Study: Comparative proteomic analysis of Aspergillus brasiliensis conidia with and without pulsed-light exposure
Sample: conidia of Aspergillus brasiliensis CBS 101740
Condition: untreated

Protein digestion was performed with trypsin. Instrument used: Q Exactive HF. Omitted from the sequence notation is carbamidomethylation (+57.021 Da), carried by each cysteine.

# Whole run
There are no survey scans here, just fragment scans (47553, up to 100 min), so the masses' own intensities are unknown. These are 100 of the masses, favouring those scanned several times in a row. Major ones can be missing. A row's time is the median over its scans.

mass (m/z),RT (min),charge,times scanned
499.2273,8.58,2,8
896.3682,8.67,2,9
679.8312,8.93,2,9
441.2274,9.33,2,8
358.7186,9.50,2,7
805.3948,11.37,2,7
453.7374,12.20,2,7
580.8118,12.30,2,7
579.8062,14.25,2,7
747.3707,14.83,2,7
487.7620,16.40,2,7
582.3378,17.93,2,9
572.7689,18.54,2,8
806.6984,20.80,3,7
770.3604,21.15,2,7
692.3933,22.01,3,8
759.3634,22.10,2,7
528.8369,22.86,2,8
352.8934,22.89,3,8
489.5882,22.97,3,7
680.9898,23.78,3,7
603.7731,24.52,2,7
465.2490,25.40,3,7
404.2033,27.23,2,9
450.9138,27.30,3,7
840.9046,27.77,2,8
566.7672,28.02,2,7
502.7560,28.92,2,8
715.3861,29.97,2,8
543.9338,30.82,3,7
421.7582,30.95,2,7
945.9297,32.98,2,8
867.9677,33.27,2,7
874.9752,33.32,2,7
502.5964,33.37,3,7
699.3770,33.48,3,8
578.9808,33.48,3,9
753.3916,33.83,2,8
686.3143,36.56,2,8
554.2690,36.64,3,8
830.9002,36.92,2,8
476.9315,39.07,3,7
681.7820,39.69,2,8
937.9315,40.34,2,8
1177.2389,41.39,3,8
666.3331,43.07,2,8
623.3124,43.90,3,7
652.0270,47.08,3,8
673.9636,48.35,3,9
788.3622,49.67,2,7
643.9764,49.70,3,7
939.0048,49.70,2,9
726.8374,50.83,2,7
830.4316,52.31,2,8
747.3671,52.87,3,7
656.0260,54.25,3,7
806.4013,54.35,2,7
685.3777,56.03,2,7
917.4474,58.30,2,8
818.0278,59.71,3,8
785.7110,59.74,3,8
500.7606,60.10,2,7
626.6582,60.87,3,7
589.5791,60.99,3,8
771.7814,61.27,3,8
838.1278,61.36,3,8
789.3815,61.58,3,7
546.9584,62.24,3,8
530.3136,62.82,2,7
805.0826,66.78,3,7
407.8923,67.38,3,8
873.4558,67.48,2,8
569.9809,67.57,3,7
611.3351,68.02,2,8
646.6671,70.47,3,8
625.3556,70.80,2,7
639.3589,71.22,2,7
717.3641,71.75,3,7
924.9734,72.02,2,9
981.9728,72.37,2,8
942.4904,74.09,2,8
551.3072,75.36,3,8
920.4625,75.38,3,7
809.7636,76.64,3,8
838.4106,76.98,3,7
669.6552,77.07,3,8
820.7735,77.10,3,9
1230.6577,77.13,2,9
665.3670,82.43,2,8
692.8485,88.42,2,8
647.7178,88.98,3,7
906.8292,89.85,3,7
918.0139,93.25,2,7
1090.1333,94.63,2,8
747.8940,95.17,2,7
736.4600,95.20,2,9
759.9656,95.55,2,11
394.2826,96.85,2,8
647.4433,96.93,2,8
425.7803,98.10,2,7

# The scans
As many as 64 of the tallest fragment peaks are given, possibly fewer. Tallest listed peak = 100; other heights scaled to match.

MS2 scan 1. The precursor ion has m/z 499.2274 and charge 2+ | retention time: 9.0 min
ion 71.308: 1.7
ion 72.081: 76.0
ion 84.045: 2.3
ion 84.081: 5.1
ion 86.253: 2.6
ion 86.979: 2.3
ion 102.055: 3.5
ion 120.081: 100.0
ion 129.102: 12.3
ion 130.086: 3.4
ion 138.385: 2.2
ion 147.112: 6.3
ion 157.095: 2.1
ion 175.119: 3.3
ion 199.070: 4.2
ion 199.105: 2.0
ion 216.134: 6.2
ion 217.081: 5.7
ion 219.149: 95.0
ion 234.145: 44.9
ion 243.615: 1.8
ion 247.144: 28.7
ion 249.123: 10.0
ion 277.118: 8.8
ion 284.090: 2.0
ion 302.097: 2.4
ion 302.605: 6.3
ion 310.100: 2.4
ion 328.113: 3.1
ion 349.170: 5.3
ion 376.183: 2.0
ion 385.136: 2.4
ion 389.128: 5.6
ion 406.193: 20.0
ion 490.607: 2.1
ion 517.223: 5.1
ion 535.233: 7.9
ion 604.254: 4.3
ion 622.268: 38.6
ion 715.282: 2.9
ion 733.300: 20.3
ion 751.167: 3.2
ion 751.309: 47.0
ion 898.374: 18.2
Assignments:
* 147.112 = y1
* 234.145 = y2
* 349.170 = y3
* 406.193 = y4
* 535.233 = y5
* 622.268 = y6
* 751.309 = y7
* 898.374 = y8
* 247.144 = b2
* 376.183 = b3
* 129.102 = y1-H2O
* 130.086 = y1-NH3
* 216.134 = y2-H2O
* 517.223 = y5-H2O
* 604.254 = y6-H2O
* 733.300 = y7-H2O
* 219.149 = a2
* 199.070 = internal ES-H2O
* 217.081 = internal ES
* 249.123 = internal FE-CO
* 277.118 = internal FE
* 302.097 = internal EGD
* 389.128 = internal SEGD
* 72.081 = V immonium
* 84.045 = E-H2O immonium
* 84.081 = K-NH3 immonium
* 102.055 = E immonium
* 120.081 = F immonium
Best candidate: VFESEGDSK
Est. probability: 99%

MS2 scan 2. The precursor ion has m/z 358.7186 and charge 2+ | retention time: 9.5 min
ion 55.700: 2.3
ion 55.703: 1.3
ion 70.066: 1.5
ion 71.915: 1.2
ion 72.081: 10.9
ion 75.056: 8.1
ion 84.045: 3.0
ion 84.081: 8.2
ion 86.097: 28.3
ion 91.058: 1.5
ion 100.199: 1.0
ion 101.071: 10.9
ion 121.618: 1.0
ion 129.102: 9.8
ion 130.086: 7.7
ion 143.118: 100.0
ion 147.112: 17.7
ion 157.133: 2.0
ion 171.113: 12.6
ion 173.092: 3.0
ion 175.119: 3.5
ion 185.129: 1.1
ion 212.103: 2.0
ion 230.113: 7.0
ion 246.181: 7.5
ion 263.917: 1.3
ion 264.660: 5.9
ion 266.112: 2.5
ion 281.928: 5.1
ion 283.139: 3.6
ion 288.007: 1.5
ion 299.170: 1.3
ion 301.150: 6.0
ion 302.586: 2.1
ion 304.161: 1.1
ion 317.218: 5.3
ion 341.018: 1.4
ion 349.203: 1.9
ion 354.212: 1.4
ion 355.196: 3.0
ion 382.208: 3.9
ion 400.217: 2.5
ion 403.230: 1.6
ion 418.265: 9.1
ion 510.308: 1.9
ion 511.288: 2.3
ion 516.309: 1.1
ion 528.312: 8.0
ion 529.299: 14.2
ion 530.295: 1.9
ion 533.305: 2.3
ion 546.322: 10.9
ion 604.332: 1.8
Assignments:
* 147.112 = y1
* 246.181 = y2
* 317.218 = y3
* 418.265 = y4
* 546.322 = y5
* 171.113 = b2
* 299.170 = b3
* 400.217 = b4
* 129.102 = y1-H2O
* 130.086 = y1-NH3
* 528.312 = y5-H2O
* 529.299 = y5-NH3
* 264.660 = y5-H2O(2+)
* 382.208 = b4-H2O
* 143.118 = a2
* 173.092 = internal TA
* 212.103 = internal QT-H2O
* 230.113 = internal QT
* 283.139 = internal QTA-H2O
* 301.150 = internal QTA
* 72.081 = V immonium
* 84.045 = Q-NH3 immonium
* 84.081 = K-NH3 immonium
* 86.097 = L/I immonium
* 101.071 = Q immonium
Best candidate: GIQTAVK
Est. probability: 99%

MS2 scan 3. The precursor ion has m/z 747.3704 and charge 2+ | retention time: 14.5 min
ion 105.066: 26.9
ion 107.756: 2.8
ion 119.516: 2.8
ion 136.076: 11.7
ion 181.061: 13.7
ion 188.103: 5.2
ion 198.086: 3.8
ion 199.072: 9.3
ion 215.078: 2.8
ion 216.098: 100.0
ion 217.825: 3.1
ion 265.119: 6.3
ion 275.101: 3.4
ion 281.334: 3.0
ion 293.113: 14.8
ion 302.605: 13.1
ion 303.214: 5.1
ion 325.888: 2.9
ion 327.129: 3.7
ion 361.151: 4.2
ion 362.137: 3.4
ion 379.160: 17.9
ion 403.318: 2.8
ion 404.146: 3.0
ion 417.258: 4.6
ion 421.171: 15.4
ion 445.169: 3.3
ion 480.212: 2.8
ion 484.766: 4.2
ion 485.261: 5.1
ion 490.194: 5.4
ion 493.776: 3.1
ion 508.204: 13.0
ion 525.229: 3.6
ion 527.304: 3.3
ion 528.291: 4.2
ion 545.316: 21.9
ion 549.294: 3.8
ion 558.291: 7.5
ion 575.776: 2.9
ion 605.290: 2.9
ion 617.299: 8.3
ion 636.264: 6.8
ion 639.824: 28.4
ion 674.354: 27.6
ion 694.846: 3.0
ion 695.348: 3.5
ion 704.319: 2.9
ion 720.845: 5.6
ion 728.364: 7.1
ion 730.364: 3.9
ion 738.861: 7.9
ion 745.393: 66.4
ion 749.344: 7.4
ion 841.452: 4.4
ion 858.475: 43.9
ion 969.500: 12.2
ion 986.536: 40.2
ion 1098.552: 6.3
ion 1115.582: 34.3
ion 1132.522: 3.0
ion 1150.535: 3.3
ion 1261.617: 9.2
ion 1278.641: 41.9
Assignments:
* 303.214 = y2
* 417.258 = y3
* 545.316 = y4
* 674.354 = y5
* 745.393 = y6
* 858.475 = y7
* 986.536 = y8
* 493.776 = y8(2+)
* 1115.582 = y9
* 558.291 = y9(2+)
* 1278.641 = y10
* 639.824 = y10(2+)
* 216.098 = b2
* 379.160 = b3
* 508.204 = b4
* 636.264 = b5
* 749.344 = b6
* 527.304 = y4-H2O
* 528.291 = y4-NH3
* 728.364 = y6-NH3
* 841.452 = y7-NH3
* 969.500 = y8-NH3
* 484.766 = y8-H2O(2+)
* 485.261 = y8-NH3(2+)
* 1098.552 = y9-NH3
* 549.294 = y9-H2O(2+)
* 1261.617 = y10-NH3
* 694.846 = y11-H2O(2+)
* 695.348 = y11-NH3(2+)
* 198.086 = b2-H2O
* 199.072 = b2-NH3
* 361.151 = b3-H2O
* 362.137 = b3-NH3
* 490.194 = b4-H2O
* 188.103 = a2
* 738.861 = parent-NH3(2+)
* 265.119 = internal YE-CO
* 275.101 = internal YE-H2O
* 293.113 = internal YE
* 421.171 = internal QYE
* 136.076 = Y immonium
Best candidate: SQYEQLAEQNRK
Est. probability: 99%

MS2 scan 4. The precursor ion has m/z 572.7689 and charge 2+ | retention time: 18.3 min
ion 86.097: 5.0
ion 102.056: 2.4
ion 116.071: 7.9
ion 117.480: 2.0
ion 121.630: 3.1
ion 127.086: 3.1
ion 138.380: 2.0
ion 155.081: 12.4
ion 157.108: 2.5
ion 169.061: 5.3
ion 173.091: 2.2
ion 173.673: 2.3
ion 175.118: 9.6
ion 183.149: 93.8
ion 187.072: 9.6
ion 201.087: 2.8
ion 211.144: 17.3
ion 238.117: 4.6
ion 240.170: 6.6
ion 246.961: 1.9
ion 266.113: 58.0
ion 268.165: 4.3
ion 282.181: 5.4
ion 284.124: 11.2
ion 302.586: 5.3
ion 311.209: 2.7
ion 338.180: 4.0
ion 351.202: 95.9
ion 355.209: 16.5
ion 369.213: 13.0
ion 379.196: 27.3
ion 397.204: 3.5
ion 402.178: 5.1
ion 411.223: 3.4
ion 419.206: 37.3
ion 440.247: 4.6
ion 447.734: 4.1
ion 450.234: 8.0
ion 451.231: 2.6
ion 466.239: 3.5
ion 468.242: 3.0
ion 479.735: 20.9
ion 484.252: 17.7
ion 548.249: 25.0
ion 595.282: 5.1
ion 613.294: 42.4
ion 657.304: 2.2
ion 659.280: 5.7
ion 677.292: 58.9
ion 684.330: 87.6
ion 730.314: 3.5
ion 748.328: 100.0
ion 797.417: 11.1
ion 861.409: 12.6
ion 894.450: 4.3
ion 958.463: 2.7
Assignments:
* 175.118 = y1
* 419.206 = y3
* 548.249 = y4
* 677.292 = y5
* 748.328 = y6
* 861.409 = y7
* 958.463 = y8
* 479.735 = y8(2+)
* 187.072 = b2
* 284.124 = b3
* 397.204 = b4
* 468.242 = b5
* 157.108 = y1-H2O
* 355.209 = y3-CH4SO
* 402.178 = y3-NH3
* 484.252 = y4-CH4SO
* 613.294 = y5-CH4SO
* 659.280 = y5-H2O
* 684.330 = y6-CH4SO
* 730.314 = y6-H2O
* 797.417 = y7-CH4SO
* 447.734 = y8-CH4SO(2+)
* 169.061 = b2-H2O
* 266.113 = b3-H2O
* 379.196 = b4-H2O
* 450.234 = b5-H2O
* 102.056 = a1
* 369.213 = a4
* 440.247 = a5
* 127.086 = internal GP-CO
* 155.081 = internal GP
* 173.091 = internal AE-CO
* 183.149 = internal PI-CO
* 201.087 = internal AE
* 211.144 = internal PI
* 268.165 = internal GPI
* 282.181 = internal PIA
* 411.223 = internal PIAE
* 86.097 = L/I immonium
Best candidate: EGPIAEEPM[+15.9949]R
Est. probability: 99%

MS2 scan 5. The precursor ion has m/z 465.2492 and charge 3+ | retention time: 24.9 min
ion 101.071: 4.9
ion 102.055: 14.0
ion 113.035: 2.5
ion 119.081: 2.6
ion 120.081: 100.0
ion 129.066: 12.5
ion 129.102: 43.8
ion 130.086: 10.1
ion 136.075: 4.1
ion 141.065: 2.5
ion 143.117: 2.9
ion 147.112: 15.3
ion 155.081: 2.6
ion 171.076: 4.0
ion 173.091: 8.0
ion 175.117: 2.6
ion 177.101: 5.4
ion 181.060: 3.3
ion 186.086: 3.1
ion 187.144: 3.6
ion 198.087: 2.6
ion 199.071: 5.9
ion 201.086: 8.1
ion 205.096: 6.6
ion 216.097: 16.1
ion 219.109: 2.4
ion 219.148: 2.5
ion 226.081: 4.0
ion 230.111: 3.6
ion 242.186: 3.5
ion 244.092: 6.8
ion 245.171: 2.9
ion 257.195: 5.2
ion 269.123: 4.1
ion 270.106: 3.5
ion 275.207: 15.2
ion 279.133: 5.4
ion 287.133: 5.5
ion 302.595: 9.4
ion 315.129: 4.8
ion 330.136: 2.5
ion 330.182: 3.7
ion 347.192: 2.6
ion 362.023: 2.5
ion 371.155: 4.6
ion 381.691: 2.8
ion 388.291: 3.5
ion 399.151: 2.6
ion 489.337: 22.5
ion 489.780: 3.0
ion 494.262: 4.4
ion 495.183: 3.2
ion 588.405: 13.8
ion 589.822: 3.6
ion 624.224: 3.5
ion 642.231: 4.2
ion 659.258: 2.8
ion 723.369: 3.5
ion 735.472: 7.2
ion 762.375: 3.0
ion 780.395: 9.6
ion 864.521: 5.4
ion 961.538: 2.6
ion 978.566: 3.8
Assignments:
* 147.112 = y1
* 275.207 = y2
* 388.291 = y3
* 489.337 = y4
* 245.171 = y4(2+)
* 588.405 = y5
* 735.472 = y6
* 864.521 = y7
* 978.566 = y8
* 489.780 = y8(2+)
* 589.822 = y10(2+)
* 216.097 = b2
* 287.133 = b3
* 659.258 = b6
* 129.102 = y1-H2O
* 130.086 = y1-NH3
* 257.195 = y2-H2O
* 961.538 = y8-NH3
* 198.087 = b2-H2O
* 199.071 = b2-NH3
* 269.123 = b3-H2O
* 270.106 = b3-NH3
* 399.151 = b4-NH3
* 642.231 = b6-NH3
* 173.091 = internal AE-CO
* 186.086 = internal NA
* 201.086 = internal AE
* 226.081 = internal EN-H2O
* 242.186 = internal IK
* 244.092 = internal EN
* 315.129 = internal NAE
* 102.055 = E immonium
* 120.081 = F immonium
Best candidate: TNAENEFVTIKK
Est. probability: 99%

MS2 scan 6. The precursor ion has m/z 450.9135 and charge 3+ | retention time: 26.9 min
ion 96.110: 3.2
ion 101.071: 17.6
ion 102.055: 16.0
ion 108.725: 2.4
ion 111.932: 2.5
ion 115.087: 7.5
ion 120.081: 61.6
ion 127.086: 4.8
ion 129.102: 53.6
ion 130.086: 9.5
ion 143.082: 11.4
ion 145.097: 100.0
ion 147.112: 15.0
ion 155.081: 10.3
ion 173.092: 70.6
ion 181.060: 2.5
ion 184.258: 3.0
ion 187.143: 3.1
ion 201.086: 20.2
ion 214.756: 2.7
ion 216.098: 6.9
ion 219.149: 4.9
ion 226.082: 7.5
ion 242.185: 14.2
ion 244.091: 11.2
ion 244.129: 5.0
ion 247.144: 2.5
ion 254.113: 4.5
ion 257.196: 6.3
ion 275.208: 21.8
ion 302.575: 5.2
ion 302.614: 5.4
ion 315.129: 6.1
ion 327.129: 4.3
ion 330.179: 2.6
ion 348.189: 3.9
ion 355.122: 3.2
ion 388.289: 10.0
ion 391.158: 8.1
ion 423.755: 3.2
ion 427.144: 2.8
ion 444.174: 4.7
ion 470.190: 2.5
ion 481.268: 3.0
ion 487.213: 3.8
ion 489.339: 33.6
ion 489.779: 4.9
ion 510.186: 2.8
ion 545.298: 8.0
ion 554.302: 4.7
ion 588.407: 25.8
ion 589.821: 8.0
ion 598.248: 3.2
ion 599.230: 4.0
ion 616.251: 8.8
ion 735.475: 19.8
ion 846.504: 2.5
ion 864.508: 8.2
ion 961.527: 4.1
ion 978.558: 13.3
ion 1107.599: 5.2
Assignments:
* 147.112 = y1
* 275.208 = y2
* 388.289 = y3
* 489.339 = y4
* 588.407 = y5
* 735.475 = y6
* 864.508 = y7
* 978.558 = y8
* 489.779 = y8(2+)
* 1107.599 = y9
* 554.302 = y9(2+)
* 589.821 = y10(2+)
* 173.092 = b2
* 244.129 = b3
* 487.213 = b5
* 616.251 = b6
* 129.102 = y1-H2O
* 130.086 = y1-NH3
* 257.196 = y2-H2O
* 846.504 = y7-H2O
* 423.755 = y7-H2O(2+)
* 961.527 = y8-NH3
* 481.268 = y8-NH3(2+)
* 545.298 = y9-H2O(2+)
* 155.081 = b2-H2O
* 470.190 = b5-NH3
* 598.248 = b6-H2O
* 599.230 = b6-NH3
* 145.097 = a2
* 115.087 = internal AA-CO
* 143.082 = internal AA
* 201.086 = internal AE
* 216.098 = internal EN-CO
* 219.149 = internal FV-CO
* 226.082 = internal EN-H2O
* 242.185 = internal LK
* 244.091 = internal EN
* 247.144 = internal FV
* 315.129 = internal AEN
* 330.179 = internal FVT-H2O
* 348.189 = internal FVT
* 391.158 = internal NEF
* 444.174 = internal AENE
* 102.055 = E immonium
* 120.081 = F immonium
Best candidate: TAAENEFVTLKK
Est. probability: 99%

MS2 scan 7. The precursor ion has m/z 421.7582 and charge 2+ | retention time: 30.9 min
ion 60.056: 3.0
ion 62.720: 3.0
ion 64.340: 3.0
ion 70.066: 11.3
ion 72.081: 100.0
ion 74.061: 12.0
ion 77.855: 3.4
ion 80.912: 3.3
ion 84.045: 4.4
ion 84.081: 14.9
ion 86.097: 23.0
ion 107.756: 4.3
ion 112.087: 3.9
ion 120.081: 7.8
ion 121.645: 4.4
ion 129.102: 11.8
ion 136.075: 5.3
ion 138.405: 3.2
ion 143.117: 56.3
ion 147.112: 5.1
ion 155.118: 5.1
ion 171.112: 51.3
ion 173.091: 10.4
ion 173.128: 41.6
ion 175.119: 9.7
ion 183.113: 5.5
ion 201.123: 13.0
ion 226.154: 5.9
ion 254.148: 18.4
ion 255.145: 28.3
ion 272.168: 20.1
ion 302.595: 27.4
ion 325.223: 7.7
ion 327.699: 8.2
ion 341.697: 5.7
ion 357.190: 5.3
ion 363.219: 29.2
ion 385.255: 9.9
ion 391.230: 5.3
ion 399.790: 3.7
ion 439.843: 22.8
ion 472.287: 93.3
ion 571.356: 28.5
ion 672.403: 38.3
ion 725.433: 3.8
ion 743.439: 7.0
Assignments:
* 175.119 = y1
* 272.168 = y2
* 385.255 = y3
* 472.287 = y4
* 672.403 = y6
* 743.439 = y7
* 171.112 = b2
* 255.145 = y2-NH3
* 327.699 = y6-H2O(2+)
* 725.433 = y7-H2O
* 363.219 = y7-H2O(2+)
* 254.148 = b3-H2O
* 143.117 = a2
* 173.091 = internal AT
* 173.128 = internal TV-CO
* 183.113 = internal TV-H2O
* 201.123 = internal TV
* 70.066 = P immonium
* 72.081 = V immonium
* 74.061 = T immonium
* 86.097 = L/I immonium
* 112.087 = R-NH3 immonium
Best candidate: VATVSLPR
Est. probability: 99%

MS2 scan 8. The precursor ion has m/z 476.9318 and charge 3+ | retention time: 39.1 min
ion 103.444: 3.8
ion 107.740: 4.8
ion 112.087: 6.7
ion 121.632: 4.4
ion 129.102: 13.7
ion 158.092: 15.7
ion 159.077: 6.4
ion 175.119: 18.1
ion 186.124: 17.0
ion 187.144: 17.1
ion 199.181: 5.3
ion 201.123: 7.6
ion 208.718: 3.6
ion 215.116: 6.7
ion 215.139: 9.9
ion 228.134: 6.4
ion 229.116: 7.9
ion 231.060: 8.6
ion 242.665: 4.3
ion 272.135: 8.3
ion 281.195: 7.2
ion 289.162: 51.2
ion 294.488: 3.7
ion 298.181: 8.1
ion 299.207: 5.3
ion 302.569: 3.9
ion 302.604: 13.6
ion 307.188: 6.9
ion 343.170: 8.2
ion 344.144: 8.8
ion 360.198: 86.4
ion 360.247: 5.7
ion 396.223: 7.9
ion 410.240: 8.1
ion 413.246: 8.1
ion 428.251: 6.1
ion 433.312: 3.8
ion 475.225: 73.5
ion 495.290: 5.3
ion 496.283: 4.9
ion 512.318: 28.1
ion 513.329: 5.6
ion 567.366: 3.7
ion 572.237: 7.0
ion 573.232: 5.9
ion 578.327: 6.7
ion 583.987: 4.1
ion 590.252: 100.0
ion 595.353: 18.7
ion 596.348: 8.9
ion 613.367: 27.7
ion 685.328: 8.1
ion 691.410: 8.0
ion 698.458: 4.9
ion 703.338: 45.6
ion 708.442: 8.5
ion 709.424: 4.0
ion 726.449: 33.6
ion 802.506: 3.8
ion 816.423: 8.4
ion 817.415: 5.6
Assignments:
* 175.119 = y1
* 289.162 = y3
* 360.198 = y4
* 475.225 = y5
* 590.252 = y6
* 703.338 = y7
* 816.423 = y8
* 186.124 = b2
* 299.207 = b3
* 413.246 = b4
* 512.318 = b5
* 613.367 = b6
* 307.188 = b6(2+)
* 726.449 = b7
* 158.092 = y1-NH3
* 215.116 = y2-NH3
* 272.135 = y3-NH3
* 343.170 = y4-NH3
* 572.237 = y6-H2O
* 573.232 = y6-NH3
* 685.328 = y7-H2O
* 281.195 = b3-H2O
* 396.223 = b4-NH3
* 495.290 = b5-NH3
* 595.353 = b6-H2O
* 298.181 = b6-H2O(2+)
* 708.442 = b7-H2O
* 709.424 = b7-NH3
* 698.458 = a7
* 187.144 = internal TI-CO
* 201.123 = internal VT
* 215.139 = internal TI
* 228.134 = internal IN
* 229.116 = internal LD
* 231.060 = internal DD
* 344.144 = internal LDD
* 428.251 = internal INVT
* 112.087 = R-NH3 immonium
Best candidate: GKINVTILDDAGGR
Est. probability: 99%

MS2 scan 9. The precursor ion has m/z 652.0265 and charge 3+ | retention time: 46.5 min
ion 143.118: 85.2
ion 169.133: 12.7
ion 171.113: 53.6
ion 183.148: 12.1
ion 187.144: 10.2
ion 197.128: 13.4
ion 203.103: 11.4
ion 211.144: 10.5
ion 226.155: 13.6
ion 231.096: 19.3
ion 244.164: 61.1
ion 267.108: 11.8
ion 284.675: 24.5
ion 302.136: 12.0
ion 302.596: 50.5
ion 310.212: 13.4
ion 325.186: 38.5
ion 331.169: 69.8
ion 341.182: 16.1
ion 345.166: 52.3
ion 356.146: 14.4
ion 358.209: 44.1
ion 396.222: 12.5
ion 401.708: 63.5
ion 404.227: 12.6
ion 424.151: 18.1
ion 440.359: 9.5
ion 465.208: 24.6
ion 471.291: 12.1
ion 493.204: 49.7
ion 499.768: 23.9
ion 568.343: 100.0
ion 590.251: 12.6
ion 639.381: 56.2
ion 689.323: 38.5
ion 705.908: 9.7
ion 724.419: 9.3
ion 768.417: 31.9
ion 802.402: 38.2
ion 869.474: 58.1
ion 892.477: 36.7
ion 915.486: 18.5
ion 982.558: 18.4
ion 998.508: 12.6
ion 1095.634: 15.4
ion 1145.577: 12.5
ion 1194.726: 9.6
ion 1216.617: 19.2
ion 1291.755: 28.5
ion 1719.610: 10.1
Assignments:
* 244.164 = y2
* 358.209 = y3
* 471.291 = y4
* 568.343 = y5
* 284.675 = y5(2+)
* 639.381 = y6
* 768.417 = y7
* 869.474 = y8
* 982.558 = y9
* 1095.634 = y10
* 1194.726 = y11
* 1291.755 = y12
* 892.477 = y16(2+)
* 171.113 = b2
* 226.155 = y2-H2O
* 341.182 = y3-NH3
* 705.908 = y13-H2O(2+)
* 143.118 = a2
* 169.133 = internal PV-CO
* 183.148 = internal PI-CO
* 197.128 = internal PV
* 203.103 = internal TE-CO
* 211.144 = internal PI
* 231.096 = internal TE
* 267.108 = internal EH
* 302.136 = internal TEA
* 310.212 = internal PVL
* 325.186 = internal PIN
* 356.146 = internal PEE
* 396.222 = internal APIN
* 493.204 = internal PEEH
* 590.251 = internal PEEHP
* 689.323 = internal PEEHPV
Best candidate: VAPEEHPVLLTEAPINPK
Est. probability: 99%

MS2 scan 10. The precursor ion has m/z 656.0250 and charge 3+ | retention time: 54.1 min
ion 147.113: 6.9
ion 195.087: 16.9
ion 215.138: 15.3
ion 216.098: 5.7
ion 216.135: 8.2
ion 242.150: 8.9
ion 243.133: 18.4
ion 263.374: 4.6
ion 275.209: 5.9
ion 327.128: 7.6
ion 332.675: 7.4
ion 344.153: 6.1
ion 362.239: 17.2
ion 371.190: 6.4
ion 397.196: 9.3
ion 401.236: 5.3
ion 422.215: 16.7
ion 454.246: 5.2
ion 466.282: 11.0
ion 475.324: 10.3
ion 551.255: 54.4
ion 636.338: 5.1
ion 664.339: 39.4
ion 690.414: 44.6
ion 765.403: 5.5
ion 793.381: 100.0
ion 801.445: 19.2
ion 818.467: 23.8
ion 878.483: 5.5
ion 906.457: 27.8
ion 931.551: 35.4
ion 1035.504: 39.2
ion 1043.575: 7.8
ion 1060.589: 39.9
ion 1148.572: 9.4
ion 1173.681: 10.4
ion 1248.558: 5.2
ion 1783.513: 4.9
Assignments:
* 147.113 = y1
* 275.209 = y2
* 362.239 = y3
* 475.324 = y4
* 690.414 = y6
* 818.467 = y7
* 931.551 = y8
* 466.282 = y8(2+)
* 1060.589 = y9
* 1173.681 = y10
* 195.087 = b2
* 422.215 = b4
* 551.255 = b5
* 664.339 = b6
* 332.675 = b6(2+)
* 793.381 = b7
* 397.196 = b7(2+)
* 906.457 = b8
* 1035.504 = b9
* 1148.572 = b10
* 801.445 = y7-NH3
* 1043.575 = y9-NH3
* 215.138 = internal EL-CO
* 216.098 = internal QS
* 216.135 = internal SK
* 242.150 = internal LQ
* 243.133 = internal EL
* 344.153 = internal QSQ
* 371.190 = internal QEL
Best candidate: HGVQELEIELQSQLSKK
Est. probability: 99%

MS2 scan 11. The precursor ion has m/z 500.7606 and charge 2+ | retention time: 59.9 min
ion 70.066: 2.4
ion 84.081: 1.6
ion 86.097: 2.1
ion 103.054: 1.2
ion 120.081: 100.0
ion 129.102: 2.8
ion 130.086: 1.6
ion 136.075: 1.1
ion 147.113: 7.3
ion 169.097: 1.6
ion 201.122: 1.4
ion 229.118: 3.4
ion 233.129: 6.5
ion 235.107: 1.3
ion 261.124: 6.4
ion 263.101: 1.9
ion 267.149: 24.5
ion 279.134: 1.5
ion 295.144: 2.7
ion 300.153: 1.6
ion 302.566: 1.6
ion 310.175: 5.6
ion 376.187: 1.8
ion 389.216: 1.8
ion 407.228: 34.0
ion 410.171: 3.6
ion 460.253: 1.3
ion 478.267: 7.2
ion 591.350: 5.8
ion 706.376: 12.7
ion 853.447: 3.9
Assignments:
* 147.113 = y1
* 310.175 = y2
* 407.228 = y3
* 478.267 = y4
* 591.350 = y5
* 706.376 = y6
* 853.447 = y7
* 295.144 = b2
* 410.171 = b3
* 129.102 = y1-H2O
* 130.086 = y1-NH3
* 389.216 = y3-H2O
* 460.253 = y4-H2O
* 267.149 = a2
* 169.097 = internal AP
* 201.122 = internal DL-CO
* 229.118 = internal DL
* 233.129 = internal PY-CO
* 235.107 = internal FD-CO
* 261.124 = internal PY
* 263.101 = internal FD
* 300.153 = internal DLA
* 376.187 = internal FDL
* 70.066 = P immonium
* 84.081 = K-NH3 immonium
* 86.097 = L/I immonium
* 120.081 = F immonium
* 136.075 = Y immonium
Best candidate: FFDLAPYK
Est. probability: 99%

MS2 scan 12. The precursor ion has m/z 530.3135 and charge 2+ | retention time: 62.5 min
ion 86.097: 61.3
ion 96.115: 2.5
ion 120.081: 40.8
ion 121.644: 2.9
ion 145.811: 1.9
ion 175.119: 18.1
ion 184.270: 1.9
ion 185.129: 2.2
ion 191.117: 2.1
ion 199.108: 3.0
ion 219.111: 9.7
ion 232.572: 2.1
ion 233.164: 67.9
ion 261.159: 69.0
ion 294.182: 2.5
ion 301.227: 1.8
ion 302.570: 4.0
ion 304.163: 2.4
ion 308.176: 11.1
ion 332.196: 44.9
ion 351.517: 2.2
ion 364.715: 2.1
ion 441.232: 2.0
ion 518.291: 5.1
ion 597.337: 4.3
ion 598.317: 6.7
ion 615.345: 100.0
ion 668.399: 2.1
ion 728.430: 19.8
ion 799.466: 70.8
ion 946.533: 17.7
Assignments:
* 175.119 = y1
* 304.163 = y2
* 518.291 = y4
* 615.345 = y5
* 308.176 = y5(2+)
* 728.430 = y6
* 364.715 = y6(2+)
* 799.466 = y7
* 946.533 = y8
* 261.159 = b2
* 332.196 = b3
* 597.337 = y5-H2O
* 598.317 = y5-NH3
* 233.164 = a2
* 185.129 = internal AL
* 191.117 = internal FA-CO
* 199.108 = internal PT
* 219.111 = internal FA
* 441.232 = internal PTIE
* 86.097 = L/I immonium
* 120.081 = F immonium
Best candidate: IFALPTIER
Est. probability: 99%

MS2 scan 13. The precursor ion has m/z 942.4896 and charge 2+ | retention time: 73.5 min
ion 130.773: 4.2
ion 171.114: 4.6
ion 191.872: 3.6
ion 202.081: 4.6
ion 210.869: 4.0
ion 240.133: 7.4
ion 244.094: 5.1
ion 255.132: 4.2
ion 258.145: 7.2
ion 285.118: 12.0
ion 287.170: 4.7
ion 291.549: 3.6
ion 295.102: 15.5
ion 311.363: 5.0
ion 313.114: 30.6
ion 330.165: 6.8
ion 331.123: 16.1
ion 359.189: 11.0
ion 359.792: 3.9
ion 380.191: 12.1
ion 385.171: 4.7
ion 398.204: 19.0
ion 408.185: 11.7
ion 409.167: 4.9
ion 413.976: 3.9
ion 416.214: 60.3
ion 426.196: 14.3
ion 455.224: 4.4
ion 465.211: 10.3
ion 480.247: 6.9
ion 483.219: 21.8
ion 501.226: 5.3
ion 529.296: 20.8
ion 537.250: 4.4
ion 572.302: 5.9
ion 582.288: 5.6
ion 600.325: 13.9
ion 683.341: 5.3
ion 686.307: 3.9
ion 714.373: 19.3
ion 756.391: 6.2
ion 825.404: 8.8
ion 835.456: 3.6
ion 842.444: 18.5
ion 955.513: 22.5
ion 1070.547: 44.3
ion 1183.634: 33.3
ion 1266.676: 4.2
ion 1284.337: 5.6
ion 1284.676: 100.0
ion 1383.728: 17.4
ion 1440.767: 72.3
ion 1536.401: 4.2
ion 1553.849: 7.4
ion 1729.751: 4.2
Assignments:
* 359.189 = y3
* 416.214 = y4
* 529.296 = y5
* 600.325 = y6
* 714.373 = y7
* 842.444 = y8
* 955.513 = y9
* 1070.547 = y10
* 1183.634 = y11
* 1284.676 = y12
* 1383.728 = y13
* 1440.767 = y14
* 1553.849 = y15
* 244.094 = b3
* 331.123 = b4
* 501.226 = b6
* 398.204 = y4-H2O
* 825.404 = y8-NH3
* 1266.676 = y12-H2O
* 313.114 = b4-H2O
* 426.196 = b5-H2O
* 483.219 = b6-H2O
* 582.288 = b7-H2O
* 683.341 = b8-H2O
* 171.114 = internal IG
* 202.081 = internal GGS
* 240.133 = internal GSI-H2O
* 258.145 = internal GSI
* 330.165 = internal TLD
Best candidate: EGGSIGVTLDIQNALGPDK
Est. probability: 99%

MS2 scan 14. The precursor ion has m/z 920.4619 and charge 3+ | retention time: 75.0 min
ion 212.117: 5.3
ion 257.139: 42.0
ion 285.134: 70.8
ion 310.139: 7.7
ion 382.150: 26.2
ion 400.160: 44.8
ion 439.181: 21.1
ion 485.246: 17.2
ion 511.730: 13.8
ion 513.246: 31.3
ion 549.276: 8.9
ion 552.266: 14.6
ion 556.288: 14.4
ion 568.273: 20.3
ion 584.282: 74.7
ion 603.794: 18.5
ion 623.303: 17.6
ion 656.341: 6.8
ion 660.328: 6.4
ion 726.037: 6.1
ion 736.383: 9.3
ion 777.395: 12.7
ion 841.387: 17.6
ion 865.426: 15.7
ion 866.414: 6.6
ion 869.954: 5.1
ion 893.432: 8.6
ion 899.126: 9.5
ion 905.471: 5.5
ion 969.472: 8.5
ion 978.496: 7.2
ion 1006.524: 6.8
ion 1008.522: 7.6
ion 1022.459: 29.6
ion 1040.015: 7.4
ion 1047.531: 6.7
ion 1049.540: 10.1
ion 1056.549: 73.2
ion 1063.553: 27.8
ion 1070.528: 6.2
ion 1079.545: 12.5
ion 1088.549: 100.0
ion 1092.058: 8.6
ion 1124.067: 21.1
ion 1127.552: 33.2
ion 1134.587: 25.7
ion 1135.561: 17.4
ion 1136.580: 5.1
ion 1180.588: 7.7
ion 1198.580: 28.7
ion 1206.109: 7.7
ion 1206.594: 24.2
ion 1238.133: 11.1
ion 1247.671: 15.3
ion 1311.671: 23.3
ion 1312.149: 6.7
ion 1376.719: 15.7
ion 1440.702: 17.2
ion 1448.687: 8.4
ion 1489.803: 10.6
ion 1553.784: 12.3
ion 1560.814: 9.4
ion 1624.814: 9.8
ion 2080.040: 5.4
Assignments:
* 549.276 = y4
* 841.387 = y6
* 969.472 = y7
* 485.246 = y7(2+)
* 1070.528 = y8
* 1127.552 = y9
* 1198.580 = y10
* 1311.671 = y11
* 656.341 = y11(2+)
* 1440.702 = y12
* 1553.784 = y13
* 777.395 = y13(2+)
* 1624.814 = y14
* 1040.015 = y18(2+)
* 1088.549 = y19(2+)
* 1124.067 = y20(2+)
* 1238.133 = y22(2+)
* 285.134 = b2
* 400.160 = b3
* 513.246 = b4
* 584.282 = b5
* 893.432 = b8
* 1022.459 = b9
* 511.730 = b9(2+)
* 1135.561 = b10
* 568.273 = b10(2+)
* 1206.594 = b11
* 603.794 = b11(2+)
* 660.328 = b12(2+)
* 1448.687 = b13
* 1006.524 = y8-CH4SO
* 1063.553 = y9-CH4SO
* 1134.587 = y10-CH4SO
* 1180.588 = y10-H2O
* 1247.671 = y11-CH4SO
* 1376.719 = y12-CH4SO
* 1489.803 = y13-CH4SO
* 1056.549 = y19-CH4SO(2+)
* 1079.545 = y19-H2O(2+)
* 382.150 = b3-H2O
* 257.139 = a2
* 556.288 = a5
* 899.126 = parent-CH4SO(3+)
* 310.139 = internal PPD
* 439.181 = internal PPDE
* 552.266 = internal PPDEL
* 623.303 = internal PPDELA
Best candidate: HFDIAPPDELALELAGTKYENM[+15.9949]LR
Est. probability: 99%

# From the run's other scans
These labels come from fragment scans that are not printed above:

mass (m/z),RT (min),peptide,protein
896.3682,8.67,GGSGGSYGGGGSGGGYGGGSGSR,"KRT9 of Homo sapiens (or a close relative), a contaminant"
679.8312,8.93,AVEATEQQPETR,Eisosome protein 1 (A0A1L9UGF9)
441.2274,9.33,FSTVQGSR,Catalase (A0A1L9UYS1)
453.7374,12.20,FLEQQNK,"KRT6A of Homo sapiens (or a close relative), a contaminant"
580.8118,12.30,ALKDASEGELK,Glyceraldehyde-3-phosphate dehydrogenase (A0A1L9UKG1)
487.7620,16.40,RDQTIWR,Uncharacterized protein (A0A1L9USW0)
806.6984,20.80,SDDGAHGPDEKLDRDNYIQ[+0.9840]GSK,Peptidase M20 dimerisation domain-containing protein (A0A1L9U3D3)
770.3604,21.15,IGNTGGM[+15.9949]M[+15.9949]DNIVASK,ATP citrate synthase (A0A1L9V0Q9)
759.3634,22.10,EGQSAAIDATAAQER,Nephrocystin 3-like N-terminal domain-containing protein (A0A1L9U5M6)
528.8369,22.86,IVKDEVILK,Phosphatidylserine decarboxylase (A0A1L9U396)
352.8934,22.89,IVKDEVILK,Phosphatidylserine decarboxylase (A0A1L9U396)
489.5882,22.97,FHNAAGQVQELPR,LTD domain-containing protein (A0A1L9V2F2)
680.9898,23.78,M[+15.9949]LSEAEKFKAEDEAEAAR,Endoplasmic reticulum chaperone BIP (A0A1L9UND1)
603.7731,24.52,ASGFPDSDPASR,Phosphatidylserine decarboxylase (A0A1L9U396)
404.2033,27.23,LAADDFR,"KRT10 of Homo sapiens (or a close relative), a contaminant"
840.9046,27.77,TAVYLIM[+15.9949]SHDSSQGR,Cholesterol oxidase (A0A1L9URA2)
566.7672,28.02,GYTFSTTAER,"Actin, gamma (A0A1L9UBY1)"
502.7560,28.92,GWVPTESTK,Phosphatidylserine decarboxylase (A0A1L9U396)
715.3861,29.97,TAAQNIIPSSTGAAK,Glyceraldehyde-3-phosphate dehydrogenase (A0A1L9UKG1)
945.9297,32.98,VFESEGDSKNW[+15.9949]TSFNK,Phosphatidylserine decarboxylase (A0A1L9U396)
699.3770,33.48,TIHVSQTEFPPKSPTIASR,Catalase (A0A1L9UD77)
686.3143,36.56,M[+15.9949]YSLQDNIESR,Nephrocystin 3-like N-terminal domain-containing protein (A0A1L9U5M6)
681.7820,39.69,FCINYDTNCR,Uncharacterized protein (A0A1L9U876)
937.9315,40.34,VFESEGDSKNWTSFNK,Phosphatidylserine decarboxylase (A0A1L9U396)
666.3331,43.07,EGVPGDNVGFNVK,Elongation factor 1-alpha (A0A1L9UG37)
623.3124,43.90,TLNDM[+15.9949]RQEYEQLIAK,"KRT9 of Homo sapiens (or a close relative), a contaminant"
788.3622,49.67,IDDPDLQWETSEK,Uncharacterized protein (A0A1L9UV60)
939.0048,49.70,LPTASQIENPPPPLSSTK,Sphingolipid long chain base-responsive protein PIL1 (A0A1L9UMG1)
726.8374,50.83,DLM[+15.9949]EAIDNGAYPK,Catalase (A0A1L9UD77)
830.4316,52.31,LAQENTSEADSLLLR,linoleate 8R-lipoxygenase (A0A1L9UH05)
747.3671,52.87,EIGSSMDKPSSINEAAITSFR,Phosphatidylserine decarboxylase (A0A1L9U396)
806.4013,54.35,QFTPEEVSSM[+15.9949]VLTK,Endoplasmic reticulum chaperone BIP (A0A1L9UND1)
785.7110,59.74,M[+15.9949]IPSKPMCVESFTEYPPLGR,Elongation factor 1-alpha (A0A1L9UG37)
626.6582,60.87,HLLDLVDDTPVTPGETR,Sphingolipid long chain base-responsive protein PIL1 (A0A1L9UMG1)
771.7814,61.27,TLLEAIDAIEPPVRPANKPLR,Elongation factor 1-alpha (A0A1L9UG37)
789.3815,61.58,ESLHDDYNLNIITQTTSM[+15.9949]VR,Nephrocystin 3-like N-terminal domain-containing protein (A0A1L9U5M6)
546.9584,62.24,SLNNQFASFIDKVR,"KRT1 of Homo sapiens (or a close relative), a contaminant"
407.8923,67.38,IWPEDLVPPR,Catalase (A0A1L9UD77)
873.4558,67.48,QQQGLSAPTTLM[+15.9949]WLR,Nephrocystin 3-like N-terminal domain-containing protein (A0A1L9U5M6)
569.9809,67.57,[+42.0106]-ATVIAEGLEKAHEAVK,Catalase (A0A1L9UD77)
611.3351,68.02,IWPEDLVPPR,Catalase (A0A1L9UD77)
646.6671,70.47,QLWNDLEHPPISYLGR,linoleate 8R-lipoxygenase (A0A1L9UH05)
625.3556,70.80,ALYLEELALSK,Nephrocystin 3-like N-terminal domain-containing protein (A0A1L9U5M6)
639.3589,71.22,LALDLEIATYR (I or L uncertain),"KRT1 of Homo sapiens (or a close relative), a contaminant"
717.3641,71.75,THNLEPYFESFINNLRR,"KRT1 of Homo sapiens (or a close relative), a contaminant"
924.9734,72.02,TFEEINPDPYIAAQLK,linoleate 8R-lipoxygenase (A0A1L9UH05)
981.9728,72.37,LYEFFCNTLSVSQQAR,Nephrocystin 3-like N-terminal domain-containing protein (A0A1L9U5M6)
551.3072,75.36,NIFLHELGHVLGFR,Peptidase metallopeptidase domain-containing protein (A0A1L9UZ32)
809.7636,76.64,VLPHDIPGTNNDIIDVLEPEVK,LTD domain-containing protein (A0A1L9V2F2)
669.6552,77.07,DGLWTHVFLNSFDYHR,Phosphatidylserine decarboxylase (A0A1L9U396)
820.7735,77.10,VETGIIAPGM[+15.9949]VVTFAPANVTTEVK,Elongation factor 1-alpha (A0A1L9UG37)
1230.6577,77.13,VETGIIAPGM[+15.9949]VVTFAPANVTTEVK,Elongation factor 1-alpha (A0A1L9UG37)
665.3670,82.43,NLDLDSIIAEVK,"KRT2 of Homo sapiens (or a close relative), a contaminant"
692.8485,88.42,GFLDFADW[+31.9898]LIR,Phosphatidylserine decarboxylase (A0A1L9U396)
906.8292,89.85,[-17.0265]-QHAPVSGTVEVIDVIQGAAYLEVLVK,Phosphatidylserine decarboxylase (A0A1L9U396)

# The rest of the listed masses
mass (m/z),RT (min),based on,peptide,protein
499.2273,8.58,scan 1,VFESEGDSK,Phosphatidylserine decarboxylase (A0A1L9U396)
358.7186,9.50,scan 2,GIQTAVK,Catalase (A0A1L9UD77)
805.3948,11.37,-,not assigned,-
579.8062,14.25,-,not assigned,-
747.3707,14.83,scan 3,SQYEQLAEQNRK,"KRT10 of Homo sapiens (or a close relative), a contaminant"
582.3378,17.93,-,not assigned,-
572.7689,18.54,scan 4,EGPIAEEPM[+15.9949]R,Elongation factor 2 (A0A1L9UWY7)
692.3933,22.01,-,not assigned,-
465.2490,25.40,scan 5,TNAENEFVTIKK,"KRT1 of Homo sapiens (or a close relative), a contaminant"
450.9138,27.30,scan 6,TAAENEFVTLKK,"KRT6A of Homo sapiens (or a close relative), a contaminant"
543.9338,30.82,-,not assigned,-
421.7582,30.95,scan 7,VATVSLPR,"Trypsin (P00761) of Sus scrofa, a contaminant"
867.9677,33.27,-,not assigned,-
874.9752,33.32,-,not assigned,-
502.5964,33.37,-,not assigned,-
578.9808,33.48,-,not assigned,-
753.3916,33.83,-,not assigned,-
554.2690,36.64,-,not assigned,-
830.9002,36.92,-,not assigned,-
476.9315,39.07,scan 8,GKINVTILDDAGGR,Uncharacterized protein (A0A1L9UH85)
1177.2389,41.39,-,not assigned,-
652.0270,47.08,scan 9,VAPEEHPVLLTEAPINPK,"Actin, gamma (A0A1L9UBY1)"
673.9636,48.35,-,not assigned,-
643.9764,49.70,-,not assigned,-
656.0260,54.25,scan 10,HGVQELEIELQSQLSKK,"KRT9 of Homo sapiens (or a close relative), a contaminant"
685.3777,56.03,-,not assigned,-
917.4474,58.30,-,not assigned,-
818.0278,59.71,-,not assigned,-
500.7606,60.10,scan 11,FFDLAPYK,linoleate 8R-lipoxygenase (A0A1L9UH05)
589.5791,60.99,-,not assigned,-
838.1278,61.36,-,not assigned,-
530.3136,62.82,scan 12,IFALPTIER,Cholesterol oxidase (A0A1L9URA2)
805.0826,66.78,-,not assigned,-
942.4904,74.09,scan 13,EGGSIGVTLDIQNALGPDK,Peptidase M20 dimerisation domain-containing protein (A0A1L9U3D3)
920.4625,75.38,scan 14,HFDIAPPDELALELAGTKYENM[+15.9949]LR,Nephrocystin 3-like N-terminal domain-containing protein (A0A1L9U5M6)
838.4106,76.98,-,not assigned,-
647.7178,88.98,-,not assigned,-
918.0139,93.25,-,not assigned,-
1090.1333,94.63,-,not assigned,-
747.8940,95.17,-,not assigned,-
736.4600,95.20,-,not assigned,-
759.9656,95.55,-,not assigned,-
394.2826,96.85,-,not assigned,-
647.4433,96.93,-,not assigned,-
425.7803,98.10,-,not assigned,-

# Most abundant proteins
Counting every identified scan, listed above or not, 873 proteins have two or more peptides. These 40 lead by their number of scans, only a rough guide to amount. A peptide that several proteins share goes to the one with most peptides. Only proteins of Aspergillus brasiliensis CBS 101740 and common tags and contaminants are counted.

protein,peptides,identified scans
"Nephrocystin 3-like N-terminal domain-containing protein (ASPBRDRAFT_162737, A0A1L9U5M6)",152,714
"Cholesterol oxidase (ASPBRDRAFT_204420, A0A1L9URA2)",82,398
"Phosphatidylserine decarboxylase (ASPBRDRAFT_49221, A0A1L9U396)",45,382
"Nephrocystin 3-like N-terminal domain-containing protein (ASPBRDRAFT_211648, A0A1L9U3L0)",116,342
"linoleate 8R-lipoxygenase (ASPBRDRAFT_127895, A0A1L9UH05)",83,340
"Catalase (ASPBRDRAFT_130627, A0A1L9UD77)",65,278
"Keratin, type II cytoskeletal 1 (KRT1, P04264, Homo sapiens), a common contaminant",59,237
"Elongation factor 2 (ASPBRDRAFT_400991, A0A1L9UWY7)",70,236
"Uncharacterized protein (ASPBRDRAFT_119451, A0A1L9USW0)",78,231
"Endoplasmic reticulum chaperone BIP (ASPBRDRAFT_54786, A0A1L9UND1)",55,227
"Elongation factor 1-alpha (ASPBRDRAFT_180763, A0A1L9UG37)",40,217
"Keratin, type I cytoskeletal 10 (KRT10, P13645, Homo sapiens), a common contaminant",45,195
"Transketolase (ASPBRDRAFT_194499, A0A1L9UPI5)",48,163
"Sphingolipid long chain base-responsive protein PIL1 (ASPBRDRAFT_673367, A0A1L9UMG1)",33,157
"Pyruvate carboxylase (ASPBRDRAFT_127560, A0A1L9UI34)",63,145
"Histidine kinase/HSP90-like ATPase domain-containing protein (ASPBRDRAFT_131464, A0A1L9UCE4)",58,145
"ATP citrate synthase (ASPBRDRAFT_113236, A0A1L9V0Q9)",53,145
"LTD domain-containing protein (ASPBRDRAFT_61553, A0A1L9V2F2)",30,142
"Fatty acid synthase subunit beta (ASPBRDRAFT_194025, A0A1L9UV02)",73,140
"Glyceraldehyde-3-phosphate dehydrogenase (ASPBRDRAFT_196232, A0A1L9UKG1)",35,137
"Fatty acid synthase subunit alpha (ASPBRDRAFT_205359, A0A1L9UUG5)",72,136
"Xylulose 5-phosphate/Fructose 6-phosphate phosphoketolase N-terminal domain-containing protein (ASPBRDRAFT_137379, A0A1L9U589)",48,133
"Alcohol dehydrogenase-like N-terminal domain-containing protein (ASPBRDRAFT_45633, A0A1L9UCB3)",37,132
"Catalase (ASPBRDRAFT_35995, A0A1L9UYS1)",41,129
"5-methyltetrahydropteroyltriglutamate--homocysteine S-methyltransferase (ASPBRDRAFT_31046, A0A1L9UI03)",51,128
"ATP synthase subunit alpha (ASPBRDRAFT_43049, A0A1L9UJ47)",38,128
"Actin, gamma (ASPBRDRAFT_46489, A0A1L9UBY1)",28,124
"Keratin, type II cytoskeletal 6A (KRT6A, P02538, Homo sapiens), a common contaminant",34,122
"Aconitate hydratase, mitochondrial (ASPBRDRAFT_40905, A0A1L9UNG2)",45,120
"Eisosome protein 1 (ASPBRDRAFT_45014, A0A1L9UGF9)",46,113
"UTP--glucose-1-phosphate uridylyltransferase (ASPBRDRAFT_59659, A0A1L9U4G0)",44,110
"Endoplasmic reticulum chaperone BIP (ASPBRDRAFT_42852, A0A1L9UIM5)",38,110
"aldehyde dehydrogenase (NAD(+)) (ASPBRDRAFT_33923, A0A1L9U790)",30,109
"Plasma membrane ATPase (ASPBRDRAFT_131155, A0A1L9UCL1)",38,106
"Keratin, type I cytoskeletal 9 (KRT9, P35527, Homo sapiens), a common contaminant",27,106
"Peptidase metallopeptidase domain-containing protein (ASPBRDRAFT_36076, A0A1L9UZ32)",14,100
"Oxidoreductase molybdopterin-binding domain-containing protein (ASPBRDRAFT_173972, A0A1L9UNY7)",35,99
"Keratin, type II cytoskeletal 2 epidermal (KRT2, P35908, Homo sapiens), a common contaminant",37,98
"Uncharacterized protein (ASPBRDRAFT_193969, A0A1L9UUE7)",50,97
"Keratin, type I cytoskeletal 16 (KRT16, P08779, Homo sapiens), a common contaminant",35,97